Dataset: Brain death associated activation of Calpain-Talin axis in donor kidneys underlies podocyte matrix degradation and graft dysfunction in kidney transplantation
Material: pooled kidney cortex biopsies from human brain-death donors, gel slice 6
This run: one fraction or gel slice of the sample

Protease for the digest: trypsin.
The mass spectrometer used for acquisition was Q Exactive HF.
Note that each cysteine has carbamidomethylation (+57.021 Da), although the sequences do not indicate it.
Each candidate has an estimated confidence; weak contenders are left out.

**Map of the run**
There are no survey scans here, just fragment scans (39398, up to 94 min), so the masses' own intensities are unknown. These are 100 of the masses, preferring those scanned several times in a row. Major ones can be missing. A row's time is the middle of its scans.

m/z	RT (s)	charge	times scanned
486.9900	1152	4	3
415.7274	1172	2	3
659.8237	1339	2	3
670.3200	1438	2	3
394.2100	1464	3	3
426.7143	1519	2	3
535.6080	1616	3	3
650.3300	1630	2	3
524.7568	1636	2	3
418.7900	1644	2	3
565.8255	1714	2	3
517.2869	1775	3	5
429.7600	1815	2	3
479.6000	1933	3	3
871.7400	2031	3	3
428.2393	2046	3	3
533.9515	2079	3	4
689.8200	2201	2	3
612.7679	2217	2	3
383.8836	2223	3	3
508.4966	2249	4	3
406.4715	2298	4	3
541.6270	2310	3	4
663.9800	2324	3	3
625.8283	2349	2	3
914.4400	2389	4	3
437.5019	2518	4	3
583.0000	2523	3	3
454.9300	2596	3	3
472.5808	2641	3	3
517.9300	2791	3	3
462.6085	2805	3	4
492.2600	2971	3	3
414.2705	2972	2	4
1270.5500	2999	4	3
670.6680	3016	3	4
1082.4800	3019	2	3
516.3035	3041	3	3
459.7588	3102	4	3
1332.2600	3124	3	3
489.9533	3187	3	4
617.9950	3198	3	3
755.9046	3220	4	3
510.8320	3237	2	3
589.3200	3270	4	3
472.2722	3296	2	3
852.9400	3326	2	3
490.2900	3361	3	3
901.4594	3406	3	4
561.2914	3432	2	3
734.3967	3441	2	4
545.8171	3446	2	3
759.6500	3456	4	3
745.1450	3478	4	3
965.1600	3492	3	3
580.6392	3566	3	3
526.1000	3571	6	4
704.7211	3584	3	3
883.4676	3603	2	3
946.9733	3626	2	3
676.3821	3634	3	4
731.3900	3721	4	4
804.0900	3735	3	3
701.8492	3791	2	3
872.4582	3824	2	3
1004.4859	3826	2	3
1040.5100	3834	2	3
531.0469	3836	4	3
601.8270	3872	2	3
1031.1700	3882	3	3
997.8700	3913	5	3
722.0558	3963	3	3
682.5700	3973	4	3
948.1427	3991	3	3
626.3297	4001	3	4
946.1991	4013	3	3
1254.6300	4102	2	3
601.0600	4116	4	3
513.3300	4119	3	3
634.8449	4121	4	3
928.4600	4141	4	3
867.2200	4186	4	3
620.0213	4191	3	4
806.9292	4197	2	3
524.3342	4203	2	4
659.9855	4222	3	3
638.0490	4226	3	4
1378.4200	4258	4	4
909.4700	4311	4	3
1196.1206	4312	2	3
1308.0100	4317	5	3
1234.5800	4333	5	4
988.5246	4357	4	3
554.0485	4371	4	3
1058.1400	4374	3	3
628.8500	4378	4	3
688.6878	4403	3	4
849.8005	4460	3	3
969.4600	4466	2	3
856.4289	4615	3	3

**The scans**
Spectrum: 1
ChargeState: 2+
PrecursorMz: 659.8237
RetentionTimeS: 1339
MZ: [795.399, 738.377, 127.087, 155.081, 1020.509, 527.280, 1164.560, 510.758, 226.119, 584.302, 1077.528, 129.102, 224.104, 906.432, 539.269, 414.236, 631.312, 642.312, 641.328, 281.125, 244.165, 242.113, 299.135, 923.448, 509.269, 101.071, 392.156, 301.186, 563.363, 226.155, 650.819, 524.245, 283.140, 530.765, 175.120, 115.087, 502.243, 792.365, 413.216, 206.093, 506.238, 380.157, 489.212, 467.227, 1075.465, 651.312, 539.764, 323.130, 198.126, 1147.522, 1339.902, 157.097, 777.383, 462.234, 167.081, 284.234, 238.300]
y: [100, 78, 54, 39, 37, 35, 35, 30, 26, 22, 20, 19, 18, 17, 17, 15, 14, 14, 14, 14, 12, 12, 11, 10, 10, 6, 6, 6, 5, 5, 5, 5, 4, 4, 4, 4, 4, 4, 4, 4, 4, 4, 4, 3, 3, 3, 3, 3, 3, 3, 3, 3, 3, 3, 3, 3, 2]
Assignment: GPSGPQGPGGP[+15.9949]P[+15.9949]GPK
Estimated confidence: 0.90
Lower-ranked matches: none found
Protein: Collagen alpha-1(I) chain (COL1A1, P02452)
Fragment annotation: 795.399 y9 | 738.377 y8 | 127.087 a2 | 155.081 b2 | 1020.509 y11 | 527.280 y5 | 1164.560 y13 | 510.758 y11^2 | 226.119 PQ internal | 584.302 y6 | 1077.528 y12 | 129.102 y1-H2O | 224.104 b3-H2O | 906.432 y10-NH3 | 539.269 y12^2 | 414.236 y4 | 631.312 y14^2 | 641.328 y7 | 281.125 b4-H2O | 244.165 y2 | 242.113 b3 | 299.135 b4 | 923.448 y10 | 101.071 imm Q | 301.186 y3 | 226.155 y2-H2O | 650.819 parent-H2O^2 | 524.245 b6 | 283.140 GPQ internal | 502.243 y11-NH3^2 | 792.365 b10 | 506.238 b6-H2O | 467.227 PSGPQ internal | 651.312 parent-NH3^2 | 462.234 y10^2

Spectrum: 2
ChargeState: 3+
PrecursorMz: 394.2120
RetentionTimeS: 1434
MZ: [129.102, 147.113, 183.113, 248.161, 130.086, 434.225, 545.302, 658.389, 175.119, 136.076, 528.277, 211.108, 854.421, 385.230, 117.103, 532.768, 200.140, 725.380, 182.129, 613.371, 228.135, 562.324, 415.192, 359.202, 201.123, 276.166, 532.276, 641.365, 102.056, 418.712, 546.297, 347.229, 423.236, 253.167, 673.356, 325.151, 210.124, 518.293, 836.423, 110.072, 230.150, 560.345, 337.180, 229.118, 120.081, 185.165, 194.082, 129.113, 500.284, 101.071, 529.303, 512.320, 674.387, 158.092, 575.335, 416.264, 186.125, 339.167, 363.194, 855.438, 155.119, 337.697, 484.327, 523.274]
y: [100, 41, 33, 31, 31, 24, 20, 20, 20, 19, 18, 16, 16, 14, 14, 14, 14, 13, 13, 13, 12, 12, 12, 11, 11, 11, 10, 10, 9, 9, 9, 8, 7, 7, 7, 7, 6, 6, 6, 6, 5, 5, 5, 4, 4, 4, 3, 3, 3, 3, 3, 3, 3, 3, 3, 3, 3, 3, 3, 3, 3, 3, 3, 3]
Assignment: VQVEYKGETK
Estimated confidence: 0.99
Lower-ranked matches: none found
Protein: Heat shock cognate 71 kDa protein (HSPA8, P11142) (or a close relative)
Fragment annotation: 129.102 y1-H2O | 147.113 y1 | 248.161 y2 | 130.086 y1-NH3 | 434.225 y4 | 136.076 imm Y | 211.108 b2-NH3 | 854.421 y7 | 532.768 y9-NH3^2 | 200.140 a2 | 725.380 y6 | 228.135 b2 | 562.324 y5 | 201.123 VE-CO internal | 532.276 y9-H2O^2 | 102.056 imm E | 418.712 y7-H2O^2 | 210.124 b2-H2O | 836.423 y7-H2O | 230.150 y2-H2O | 229.118 VE internal | 101.071 imm Q | 186.125 KG internal | 363.194 y6^2

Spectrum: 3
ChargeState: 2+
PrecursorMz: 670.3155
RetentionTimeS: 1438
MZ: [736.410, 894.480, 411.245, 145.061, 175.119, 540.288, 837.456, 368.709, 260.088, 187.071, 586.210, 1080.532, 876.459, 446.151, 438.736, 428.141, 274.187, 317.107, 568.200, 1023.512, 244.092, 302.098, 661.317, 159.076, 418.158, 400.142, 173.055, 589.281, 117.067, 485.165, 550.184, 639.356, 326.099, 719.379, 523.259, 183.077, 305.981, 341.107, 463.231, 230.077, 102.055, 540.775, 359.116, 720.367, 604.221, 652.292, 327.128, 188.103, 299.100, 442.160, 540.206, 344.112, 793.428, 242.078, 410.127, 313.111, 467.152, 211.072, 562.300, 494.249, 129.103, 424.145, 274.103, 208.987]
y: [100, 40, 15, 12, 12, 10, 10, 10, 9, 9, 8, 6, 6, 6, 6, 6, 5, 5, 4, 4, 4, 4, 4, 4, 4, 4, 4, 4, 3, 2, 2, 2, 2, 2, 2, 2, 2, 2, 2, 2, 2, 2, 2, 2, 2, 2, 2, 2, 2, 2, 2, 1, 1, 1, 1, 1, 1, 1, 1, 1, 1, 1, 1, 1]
Assignment: SGDGEGTPVEHVR
Estimated confidence: 0.99
Lower-ranked matches: none found
Protein: Cytoplasmic FMR1-interacting protein 1 (CYFIP1, Q7L576)
Fragment annotation: 736.410 y6 | 894.480 y8 | 411.245 y3 | 145.061 b2 | 175.119 y1 | 540.288 y4 | 837.456 y7 | 368.709 y6^2 | 260.088 b3 | 187.071 GE internal | 586.210 b7-H2O | 1080.532 y10 | 876.459 y8-H2O | 446.151 b5 | 438.736 y8-H2O^2 | 428.141 b5-H2O | 274.187 y2 | 317.107 b4 | 1023.512 y9 | 244.092 GEG internal | 302.098 DGE internal | 159.076 GT internal | 418.158 a5 | 173.055 GD internal | 589.281 y11-H2O^2 | 117.067 a2 | 485.165 b6-H2O | 639.356 y5 | 719.379 y6-NH3 | 523.259 y4-NH3 | 463.231 PVEH internal | 230.077 GDG internal | 102.055 imm E | 540.775 y10^2 | 359.116 GDGE internal | 604.221 b7 | 299.100 b4-H2O | 242.078 b3-H2O | 562.300 PVEHV internal

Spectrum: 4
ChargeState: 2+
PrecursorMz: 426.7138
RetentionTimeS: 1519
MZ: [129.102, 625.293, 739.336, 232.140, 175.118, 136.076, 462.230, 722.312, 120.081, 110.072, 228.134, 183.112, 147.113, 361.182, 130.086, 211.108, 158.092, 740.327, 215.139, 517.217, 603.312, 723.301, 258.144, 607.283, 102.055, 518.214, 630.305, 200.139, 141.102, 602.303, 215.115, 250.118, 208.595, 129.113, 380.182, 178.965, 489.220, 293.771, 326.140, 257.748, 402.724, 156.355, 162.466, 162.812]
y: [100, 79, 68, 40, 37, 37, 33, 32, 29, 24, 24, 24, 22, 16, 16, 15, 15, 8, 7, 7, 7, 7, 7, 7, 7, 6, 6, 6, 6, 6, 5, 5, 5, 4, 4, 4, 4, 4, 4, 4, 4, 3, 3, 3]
Assignment: INYTEGR
Estimated confidence: 0.99
Lower-ranked matches: none found
Protein: Glucose-6-phosphate isomerase (GPI, P06744)
Fragment annotation: 625.293 y5 | 739.336 y6 | 232.140 y2 | 175.118 y1 | 136.076 imm Y | 462.230 y4 | 722.312 y6-NH3 | 228.134 b2 | 361.182 y3 | 211.108 b2-NH3 | 158.092 y1-NH3 | 607.283 y5-H2O | 102.055 imm E | 200.139 a2 | 215.115 y2-NH3 | 129.113 imm R

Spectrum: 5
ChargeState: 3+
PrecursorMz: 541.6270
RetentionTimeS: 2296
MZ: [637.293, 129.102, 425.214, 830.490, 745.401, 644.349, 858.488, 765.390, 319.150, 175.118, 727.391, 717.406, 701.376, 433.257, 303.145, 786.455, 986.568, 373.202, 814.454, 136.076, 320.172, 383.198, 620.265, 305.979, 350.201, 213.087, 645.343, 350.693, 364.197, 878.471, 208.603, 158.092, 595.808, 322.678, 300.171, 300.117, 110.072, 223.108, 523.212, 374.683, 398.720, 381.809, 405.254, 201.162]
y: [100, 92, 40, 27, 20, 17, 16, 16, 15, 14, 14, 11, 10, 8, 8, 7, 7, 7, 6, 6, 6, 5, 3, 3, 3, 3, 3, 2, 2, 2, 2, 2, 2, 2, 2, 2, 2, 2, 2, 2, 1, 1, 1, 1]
Assignment: YRLPNTLKPDSYR
Estimated confidence: 0.99
Lower-ranked matches: none found
Protein: Aminopeptidase N (ANPEP, P15144)
Fragment annotation: 637.293 y5 | 425.214 y3 | 830.490 a7 | 745.401 b6 | 644.349 b5 | 858.488 b7 | 765.390 y6 | 319.150 y5^2 | 175.118 y1 | 727.391 b6-H2O | 717.406 a6 | 433.257 b3 | 303.145 b2-NH3 | 986.568 b8 | 373.202 b6^2 | 136.076 imm Y | 320.172 b2 | 383.198 y6^2 | 620.265 y5-NH3 | 213.087 PD internal | 364.197 b6-H2O^2 | 878.471 y7 | 158.092 y1-NH3 | 595.808 y10^2 | 322.678 b5^2 | 300.117 PDS internal | 523.212 y4-NH3 | 374.683 y6-NH3^2 | 405.254 a3

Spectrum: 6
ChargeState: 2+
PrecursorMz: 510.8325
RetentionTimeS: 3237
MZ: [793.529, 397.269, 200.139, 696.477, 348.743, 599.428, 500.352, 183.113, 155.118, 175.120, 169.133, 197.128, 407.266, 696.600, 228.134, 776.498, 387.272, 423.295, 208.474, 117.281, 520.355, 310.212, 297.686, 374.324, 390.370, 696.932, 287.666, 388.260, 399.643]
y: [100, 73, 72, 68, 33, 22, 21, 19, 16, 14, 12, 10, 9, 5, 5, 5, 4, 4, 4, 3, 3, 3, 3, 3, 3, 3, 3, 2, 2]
Assignment: NLPPVLLVR
Estimated confidence: 0.99
Lower-ranked matches: none found
Protein: Solute carrier family 12 member 1 (SLC12A1, Q13621)
Fragment annotation: 793.529 y7 | 397.269 y7^2 | 200.139 a2 | 696.477 y6 | 348.743 y6^2 | 599.428 y5 | 500.352 y4 | 175.120 y1 | 169.133 PV-CO internal | 197.128 PV internal | 407.266 LPPV internal | 228.134 b2 | 776.498 y7-NH3 | 387.272 y3 | 423.295 PVLL internal | 310.212 PVL internal

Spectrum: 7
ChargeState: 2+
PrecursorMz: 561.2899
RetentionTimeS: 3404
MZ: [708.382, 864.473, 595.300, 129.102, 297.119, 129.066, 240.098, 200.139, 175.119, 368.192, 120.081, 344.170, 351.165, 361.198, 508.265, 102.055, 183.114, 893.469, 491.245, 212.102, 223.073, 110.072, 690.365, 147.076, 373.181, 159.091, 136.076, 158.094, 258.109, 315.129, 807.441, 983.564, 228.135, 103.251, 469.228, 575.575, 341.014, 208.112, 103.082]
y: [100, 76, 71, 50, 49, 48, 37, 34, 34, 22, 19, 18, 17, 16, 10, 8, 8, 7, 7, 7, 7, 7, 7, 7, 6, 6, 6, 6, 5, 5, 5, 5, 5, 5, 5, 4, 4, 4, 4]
Assignment: EQGVLSFWR
Estimated confidence: 0.99
Lower-ranked matches: none found
Protein: ADP/ATP translocase 2 (SLC25A5, P05141) (or a close relative)
Fragment annotation: 708.382 y5 | 864.473 y7 | 595.300 y4 | 297.119 b3-H2O | 240.098 b2-H2O | 175.119 y1 | 120.081 imm F | 344.170 y2-NH3 | 361.198 y2 | 508.265 y3 | 102.055 a1 | 491.245 y3-NH3 | 690.365 y5-H2O | 159.091 imm W | 158.094 y1-NH3 | 258.109 b2 | 315.129 b3 | 807.441 y6

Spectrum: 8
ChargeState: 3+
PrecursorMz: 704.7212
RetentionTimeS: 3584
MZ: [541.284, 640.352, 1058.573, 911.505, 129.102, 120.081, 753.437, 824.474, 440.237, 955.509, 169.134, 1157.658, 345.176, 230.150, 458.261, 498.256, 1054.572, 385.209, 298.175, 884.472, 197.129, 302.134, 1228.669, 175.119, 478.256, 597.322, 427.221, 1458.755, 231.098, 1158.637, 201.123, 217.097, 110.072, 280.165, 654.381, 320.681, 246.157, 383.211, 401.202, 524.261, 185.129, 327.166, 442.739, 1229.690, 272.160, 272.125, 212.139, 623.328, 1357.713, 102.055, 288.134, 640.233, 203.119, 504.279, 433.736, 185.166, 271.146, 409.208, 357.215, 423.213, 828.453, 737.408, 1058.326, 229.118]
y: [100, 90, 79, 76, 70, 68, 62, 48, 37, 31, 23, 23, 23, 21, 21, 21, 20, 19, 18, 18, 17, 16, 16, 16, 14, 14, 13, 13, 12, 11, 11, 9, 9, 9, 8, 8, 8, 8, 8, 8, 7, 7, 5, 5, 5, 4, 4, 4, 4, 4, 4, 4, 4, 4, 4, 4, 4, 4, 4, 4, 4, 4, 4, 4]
Assignment: TKDLPVTEAVFSALVTGHAR
Estimated confidence: 0.99
Lower-ranked matches: none found
Protein: Leucine-rich PPR motif-containing protein, mitochondrial (LRPPRC, P42704)
Fragment annotation: 541.284 y5 | 640.352 y6 | 1058.573 y10 | 911.505 y9 | 120.081 imm F | 753.437 y7 | 824.474 y8 | 440.237 y4 | 955.509 b9 | 169.134 PV-CO internal | 345.176 b3 | 230.150 b2 | 458.261 b4 | 498.256 PVTEA internal | 1054.572 b10 | 298.175 PVT internal | 884.472 b8 | 197.129 PV internal | 302.134 TEA internal | 1228.669 y12 | 175.119 y1 | 478.256 b9^2 | 597.322 PVTEAV internal | 427.221 PVTE internal | 1458.755 y14 | 231.098 TE internal | 201.123 VT internal | 110.072 imm H | 280.165 PVT-H2O internal | 654.381 b6 | 320.681 y6^2 | 246.157 y2 | 383.211 y3 | 401.202 VTEA internal | 524.261 y5-NH3 | 185.129 AL internal | 327.166 b3-H2O | 442.739 b8^2 | 272.160 SAL internal | 212.139 b2-H2O | 623.328 y6-NH3 | 1357.713 y13 | 102.055 imm E | 433.736 b8-H2O^2 | 271.146 y5^2 | 357.215 KDL internal | 423.213 y4-NH3 | 828.453 b16-NH3^2 | 229.118 DL internal

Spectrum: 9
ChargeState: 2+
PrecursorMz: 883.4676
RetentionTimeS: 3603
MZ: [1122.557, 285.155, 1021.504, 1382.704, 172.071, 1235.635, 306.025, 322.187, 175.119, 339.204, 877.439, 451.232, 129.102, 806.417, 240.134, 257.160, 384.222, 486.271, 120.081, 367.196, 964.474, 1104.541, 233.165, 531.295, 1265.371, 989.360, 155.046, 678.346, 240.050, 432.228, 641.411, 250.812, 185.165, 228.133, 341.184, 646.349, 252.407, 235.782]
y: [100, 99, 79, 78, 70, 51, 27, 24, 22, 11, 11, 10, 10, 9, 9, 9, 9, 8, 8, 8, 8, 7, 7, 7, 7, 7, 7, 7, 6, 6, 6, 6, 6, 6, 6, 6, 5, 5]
Assignment: GNLVFLTGSAQNIEFR
Estimated confidence: 0.99
Lower-ranked matches: none found
Protein: Cubilin (CUBN, O60494)
Fragment annotation: 1122.557 y10 | 285.155 b3 | 1021.504 y9 | 1382.704 y12 | 172.071 b2 | 1235.635 y11 | 322.187 y2 | 175.119 y1 | 877.439 y7 | 451.232 y3 | 806.417 y6 | 257.160 a3 | 384.222 b4 | 120.081 imm F | 367.196 b4-NH3 | 964.474 y8 | 1104.541 y10-H2O | 531.295 b5 | 155.046 b2-NH3 | 678.346 y5 | 228.133 NL internal

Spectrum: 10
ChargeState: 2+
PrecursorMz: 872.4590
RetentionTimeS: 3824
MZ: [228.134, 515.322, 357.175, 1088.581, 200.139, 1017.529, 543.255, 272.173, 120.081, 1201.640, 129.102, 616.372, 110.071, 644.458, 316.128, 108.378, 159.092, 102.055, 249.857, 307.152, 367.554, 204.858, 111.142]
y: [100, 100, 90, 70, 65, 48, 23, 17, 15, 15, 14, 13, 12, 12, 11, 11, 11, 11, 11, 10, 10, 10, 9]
Assignment: NLEWIAGGTWTPSALK
Estimated confidence: 0.90
Lower-ranked matches: none found
Protein: Collagen alpha-2(VI) chain (COL6A2, P12110)
Fragment annotation: 228.134 b2 | 515.322 y5 | 357.175 b3 | 1088.581 y11 | 200.139 a2 | 1017.529 y10 | 543.255 b4 | 1201.640 y12 | 129.102 y1-H2O | 616.372 y6 | 316.128 EW internal | 159.092 imm W | 102.055 imm E

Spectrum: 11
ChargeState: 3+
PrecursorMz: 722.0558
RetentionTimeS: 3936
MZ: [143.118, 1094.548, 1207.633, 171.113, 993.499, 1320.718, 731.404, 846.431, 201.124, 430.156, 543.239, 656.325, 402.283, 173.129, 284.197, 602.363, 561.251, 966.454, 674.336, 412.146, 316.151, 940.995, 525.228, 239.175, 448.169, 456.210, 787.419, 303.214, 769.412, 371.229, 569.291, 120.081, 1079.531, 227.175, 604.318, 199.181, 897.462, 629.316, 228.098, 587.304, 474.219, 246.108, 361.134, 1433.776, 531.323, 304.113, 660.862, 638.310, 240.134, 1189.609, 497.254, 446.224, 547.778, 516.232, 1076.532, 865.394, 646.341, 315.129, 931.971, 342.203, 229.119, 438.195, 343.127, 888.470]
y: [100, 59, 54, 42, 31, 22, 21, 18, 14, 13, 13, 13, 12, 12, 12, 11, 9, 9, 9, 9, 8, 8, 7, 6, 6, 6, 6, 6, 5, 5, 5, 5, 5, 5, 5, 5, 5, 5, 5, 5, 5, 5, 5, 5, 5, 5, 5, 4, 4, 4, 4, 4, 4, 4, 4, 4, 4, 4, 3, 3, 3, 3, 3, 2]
Assignment: GILSGTSDLLLTFDEAEVRK
Estimated confidence: 0.99
Lower-ranked matches: none found
Protein: Vinculin (VCL, P18206)
Fragment annotation: 143.118 a2 | 1094.548 y9 | 1207.633 y10 | 171.113 b2 | 993.499 y8 | 1320.718 y11 | 731.404 y6 | 846.431 y7 | 201.124 LS internal | 402.283 y3 | 173.129 LS-CO internal | 284.197 b3 | 602.363 y5 | 316.151 SDL internal | 303.214 y2 | 371.229 b4 | 120.081 imm F | 227.175 IL internal | 604.318 y10^2 | 199.181 IL-CO internal | 897.462 y16^2 | 228.098 SGT-H2O internal | 246.108 SGT internal | 361.134 GTSD internal | 531.323 y4 | 304.113 TSD internal | 660.862 y11^2 | 497.254 y8^2 | 547.778 y9^2 | 1076.532 y9-H2O | 931.971 y17-H2O^2 | 342.203 DLL internal | 229.119 DL internal | 888.470 y16-H2O^2

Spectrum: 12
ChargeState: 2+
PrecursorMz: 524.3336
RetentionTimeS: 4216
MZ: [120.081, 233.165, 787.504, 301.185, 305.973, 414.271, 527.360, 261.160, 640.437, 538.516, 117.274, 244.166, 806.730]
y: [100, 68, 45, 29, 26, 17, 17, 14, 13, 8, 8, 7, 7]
Assignment: FLFILLGPK
Estimated confidence: 0.99
Lower-ranked matches: none found
Protein: Electrogenic sodium bicarbonate cotransporter 1 (SLC4A4, Q9Y6R1)
Fragment annotation: 120.081 imm F | 233.165 a2 | 787.504 y7 | 301.185 y3 | 414.271 y4 | 527.360 y5 | 261.160 b2 | 640.437 y6 | 244.166 y2

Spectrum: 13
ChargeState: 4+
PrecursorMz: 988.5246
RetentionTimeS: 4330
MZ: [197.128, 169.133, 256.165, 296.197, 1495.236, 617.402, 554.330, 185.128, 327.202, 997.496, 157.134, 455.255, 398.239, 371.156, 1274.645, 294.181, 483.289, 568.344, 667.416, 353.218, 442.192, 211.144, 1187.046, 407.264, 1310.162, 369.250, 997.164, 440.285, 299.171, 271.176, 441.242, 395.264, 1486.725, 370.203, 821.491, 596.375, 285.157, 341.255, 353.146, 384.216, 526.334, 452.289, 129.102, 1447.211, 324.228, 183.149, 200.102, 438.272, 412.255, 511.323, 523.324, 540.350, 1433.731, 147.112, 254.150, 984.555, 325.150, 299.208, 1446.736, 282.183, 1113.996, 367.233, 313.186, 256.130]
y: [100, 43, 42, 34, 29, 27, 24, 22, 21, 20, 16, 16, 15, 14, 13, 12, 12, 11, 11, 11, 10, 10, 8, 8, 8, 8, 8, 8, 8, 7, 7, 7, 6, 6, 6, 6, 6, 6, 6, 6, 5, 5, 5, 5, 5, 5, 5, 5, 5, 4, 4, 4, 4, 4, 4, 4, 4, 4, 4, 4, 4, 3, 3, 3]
Assignment: AIAIAAGVPVVPGTDAPITSLHEAHEFSNTYGFPIIFK
Estimated confidence: 0.90
Lower-ranked matches: none found
Protein: Pyruvate carboxylase, mitochondrial (PC, P11498)
Fragment annotation: 256.165 b3 | 296.197 VPV internal | 1495.236 y27^2 | 617.402 y5 | 185.128 b2 | 327.202 AIAA internal | 997.496 y27^3 isotope | 157.134 a2 | 371.156 PGTD internal | 1274.645 y22^2 | 294.181 y2 | 568.344 b7 | 667.416 b8 | 353.218 GVPV internal | 442.192 PGTDA internal | 407.264 y3 | 1310.162 y23^2 | 369.250 b4 | 997.164 y27^3 | 440.285 b5 | 299.171 AAGV internal | 395.264 VPVV internal | 1486.725 y27-NH3^2 | 821.491 y7 | 341.255 a4 | 129.102 y1-H2O | 324.228 PII internal | 200.102 AAG internal | 511.323 b6 | 540.350 a7 | 1433.731 y12 | 147.112 y1 | 254.150 GVP internal | 984.555 y8 | 282.183 API internal | 313.186 IAAG internal | 256.130 PGT internal

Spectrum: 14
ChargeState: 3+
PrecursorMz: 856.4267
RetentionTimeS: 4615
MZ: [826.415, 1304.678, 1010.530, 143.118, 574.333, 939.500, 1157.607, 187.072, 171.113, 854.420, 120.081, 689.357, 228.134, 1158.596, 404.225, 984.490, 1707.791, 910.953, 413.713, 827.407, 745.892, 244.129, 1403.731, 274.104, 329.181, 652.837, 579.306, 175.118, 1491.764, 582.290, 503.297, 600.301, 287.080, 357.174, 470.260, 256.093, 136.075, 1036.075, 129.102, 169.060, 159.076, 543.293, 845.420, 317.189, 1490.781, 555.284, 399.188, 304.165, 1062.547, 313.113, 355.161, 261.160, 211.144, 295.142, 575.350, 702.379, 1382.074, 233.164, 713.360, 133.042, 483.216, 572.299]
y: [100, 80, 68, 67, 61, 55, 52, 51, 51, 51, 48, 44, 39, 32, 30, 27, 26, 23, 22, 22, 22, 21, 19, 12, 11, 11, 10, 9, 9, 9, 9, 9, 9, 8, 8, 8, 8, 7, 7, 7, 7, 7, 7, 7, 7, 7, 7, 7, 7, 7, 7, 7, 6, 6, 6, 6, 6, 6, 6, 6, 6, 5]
Assignment: GLGESGVFLGCSVFFAIHDAVSAAR
Estimated confidence: 0.99
Lower-ranked matches: none found
Protein: Aldehyde oxidase (AOX1, Q06278)
Fragment annotation: 826.415 y8 | 1304.678 y12 | 1010.530 y10 | 143.118 a2 | 574.333 y6 | 939.500 y9 | 1157.607 y11 | 187.072 GE internal | 171.113 b2 | 854.420 y16^2 | 120.081 imm F | 689.357 y7 | 228.134 b3 | 404.225 y4 | 984.490 y18^2 | 910.953 y17^2 | 413.713 y8^2 | 745.892 y14^2 | 244.129 SGV internal | 1403.731 y13 | 274.104 GES internal | 329.181 a4 | 652.837 y12^2 | 579.306 y11^2 | 175.118 y1 | 582.290 b7-H2O | 503.297 y5 | 600.301 b7 | 357.174 b4 | 470.260 y9^2 | 256.093 GES-H2O internal | 169.060 GE-H2O internal | 159.076 SA internal | 845.420 y16-H2O^2 | 317.189 y3 | 1490.781 y14 | 304.165 GVF internal | 1062.547 y20^2 | 261.160 FL internal | 295.142 FF internal | 702.379 y13^2 | 233.164 FL-CO internal | 133.042 imm C(cam) | 483.216 b6-H2O

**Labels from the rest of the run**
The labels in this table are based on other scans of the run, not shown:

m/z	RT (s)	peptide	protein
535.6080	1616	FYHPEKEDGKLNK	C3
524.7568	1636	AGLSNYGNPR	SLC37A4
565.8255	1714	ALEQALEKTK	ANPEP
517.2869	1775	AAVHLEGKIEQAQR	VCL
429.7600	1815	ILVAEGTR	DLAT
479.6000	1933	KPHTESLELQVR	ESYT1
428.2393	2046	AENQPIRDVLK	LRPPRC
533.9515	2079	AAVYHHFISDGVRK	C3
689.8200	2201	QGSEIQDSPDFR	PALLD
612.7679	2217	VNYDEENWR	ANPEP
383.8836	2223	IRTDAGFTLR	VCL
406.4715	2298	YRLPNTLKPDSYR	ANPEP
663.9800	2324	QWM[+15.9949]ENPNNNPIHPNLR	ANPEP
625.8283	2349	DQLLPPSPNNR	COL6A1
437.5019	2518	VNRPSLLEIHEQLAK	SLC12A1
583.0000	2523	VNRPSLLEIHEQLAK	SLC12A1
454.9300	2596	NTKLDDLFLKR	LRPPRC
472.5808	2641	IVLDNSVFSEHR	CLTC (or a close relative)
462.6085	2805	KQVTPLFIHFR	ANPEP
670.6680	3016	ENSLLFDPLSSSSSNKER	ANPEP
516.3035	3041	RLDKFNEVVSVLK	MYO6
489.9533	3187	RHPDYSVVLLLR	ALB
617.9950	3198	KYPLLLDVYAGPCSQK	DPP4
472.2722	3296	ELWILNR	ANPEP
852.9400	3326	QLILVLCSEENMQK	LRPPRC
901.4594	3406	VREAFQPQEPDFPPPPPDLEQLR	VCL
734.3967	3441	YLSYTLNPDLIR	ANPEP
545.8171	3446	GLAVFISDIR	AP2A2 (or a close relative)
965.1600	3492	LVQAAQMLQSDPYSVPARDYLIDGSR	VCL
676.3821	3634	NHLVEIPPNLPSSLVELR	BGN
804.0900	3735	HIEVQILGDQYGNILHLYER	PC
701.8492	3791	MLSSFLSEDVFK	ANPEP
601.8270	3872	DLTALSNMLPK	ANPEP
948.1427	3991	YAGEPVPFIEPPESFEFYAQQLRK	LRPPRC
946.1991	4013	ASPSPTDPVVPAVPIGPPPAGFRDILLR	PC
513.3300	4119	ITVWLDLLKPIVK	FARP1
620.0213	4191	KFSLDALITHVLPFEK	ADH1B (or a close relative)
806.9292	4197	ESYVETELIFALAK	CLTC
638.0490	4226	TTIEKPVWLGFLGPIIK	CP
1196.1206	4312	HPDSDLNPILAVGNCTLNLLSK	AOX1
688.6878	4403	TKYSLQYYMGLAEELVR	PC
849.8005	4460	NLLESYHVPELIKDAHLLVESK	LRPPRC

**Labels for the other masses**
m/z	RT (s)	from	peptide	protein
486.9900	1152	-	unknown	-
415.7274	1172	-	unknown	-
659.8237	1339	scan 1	GPSGPQGPGGP[+15.9949]P[+15.9949]GPK	COL1A1
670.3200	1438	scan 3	SGDGEGTPVEHVR	CYFIP1
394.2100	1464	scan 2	VQVEYKGETK	HSPA8 (or a close relative)
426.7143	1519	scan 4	INYTEGR	GPI
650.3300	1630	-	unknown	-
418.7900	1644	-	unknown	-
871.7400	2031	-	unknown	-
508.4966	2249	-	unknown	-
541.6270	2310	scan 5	YRLPNTLKPDSYR	ANPEP
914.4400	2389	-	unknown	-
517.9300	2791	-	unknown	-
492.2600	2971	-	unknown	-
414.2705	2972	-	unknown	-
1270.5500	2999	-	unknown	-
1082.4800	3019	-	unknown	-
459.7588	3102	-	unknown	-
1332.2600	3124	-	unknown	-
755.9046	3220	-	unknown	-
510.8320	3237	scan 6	NLPPVLLVR	SLC12A1
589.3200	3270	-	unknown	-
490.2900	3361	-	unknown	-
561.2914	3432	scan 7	EQGVLSFWR	SLC25A5 (or a close relative)
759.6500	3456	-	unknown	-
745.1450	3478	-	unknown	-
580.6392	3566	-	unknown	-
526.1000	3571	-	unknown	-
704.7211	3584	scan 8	TKDLPVTEAVFSALVTGHAR	LRPPRC
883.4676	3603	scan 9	GNLVFLTGSAQNIEFR	CUBN
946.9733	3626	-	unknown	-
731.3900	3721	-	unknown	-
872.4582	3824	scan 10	NLEWIAGGTWTPSALK	COL6A2
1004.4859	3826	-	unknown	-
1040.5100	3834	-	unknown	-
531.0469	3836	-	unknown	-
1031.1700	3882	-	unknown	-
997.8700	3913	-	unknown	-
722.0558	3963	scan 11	GILSGTSDLLLTFDEAEVRK	VCL
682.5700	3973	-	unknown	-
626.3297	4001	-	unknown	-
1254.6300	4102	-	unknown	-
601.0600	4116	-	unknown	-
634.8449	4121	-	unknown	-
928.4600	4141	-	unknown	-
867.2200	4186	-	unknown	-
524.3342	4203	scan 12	FLFILLGPK	SLC4A4
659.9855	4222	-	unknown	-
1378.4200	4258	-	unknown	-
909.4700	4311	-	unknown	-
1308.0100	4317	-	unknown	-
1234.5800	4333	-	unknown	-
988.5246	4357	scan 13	AIAIAAGVPVVPGTDAPITSLHEAHEFSNTYGFPIIFK	PC
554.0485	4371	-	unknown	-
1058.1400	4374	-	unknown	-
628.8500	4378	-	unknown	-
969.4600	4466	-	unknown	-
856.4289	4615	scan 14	GLGESGVFLGCSVFFAIHDAVSAAR	AOX1

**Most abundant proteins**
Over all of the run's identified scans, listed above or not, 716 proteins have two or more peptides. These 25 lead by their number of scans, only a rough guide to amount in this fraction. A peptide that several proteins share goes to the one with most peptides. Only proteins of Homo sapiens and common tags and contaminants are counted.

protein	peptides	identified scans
Aminopeptidase N (ANPEP, P15144)	68	210
Vinculin (VCL, P18206)	98	176
Pyruvate carboxylase, mitochondrial (PC, P11498)	87	167
Leucine-rich PPR motif-containing protein, mitochondrial (LRPPRC, P42704)	97	156
Unconventional myosin-VI (MYO6, Q9UM54)	79	124
Clathrin heavy chain 1 (CLTC, Q00610)	85	119
Complement C3 (C3, P01024)	82	107
Aldehyde oxidase (AOX1, Q06278)	69	103
Cullin-associated NEDD8-dissociated protein 1 (CAND1, Q86VP6)	55	80
ATP-dependent RNA helicase A (DHX9, Q08211)	52	78
Sodium/potassium-transporting ATPase subunit alpha-1 (ATP1A1, P05023)	49	76
Collagen alpha-3(VI) chain (COL6A3, P12111)	56	70
Coatomer subunit alpha (COPA, P53621)	53	67
Kinectin (KTN1, Q86UP2)	61	66
NAD(P) transhydrogenase, mitochondrial (NNT, Q13423)	47	65
Valine--tRNA ligase (VARS1, P26640)	51	64
Myosin-9 (MYH9, P35579)	57	63
Dynactin subunit 1 (DCTN1, Q14203)	50	63
Collagen alpha-1(VI) chain (COL6A1, P12109)	38	63
Hypoxia up-regulated protein 1 (HYOU1, Q9Y4L1)	40	62
Solute carrier family 12 member 1 (SLC12A1, Q13621)	35	57
Ubiquitin-like modifier-activating enzyme 1 (UBA1, P22314)	40	56
Vigilin (HDLBP, Q00341)	46	55
Basement membrane-specific heparan sulfate proteoglycan core protein (HSPG2, P98160)	41	53
Protein transport protein Sec31A (SEC31A, O94979)	39	51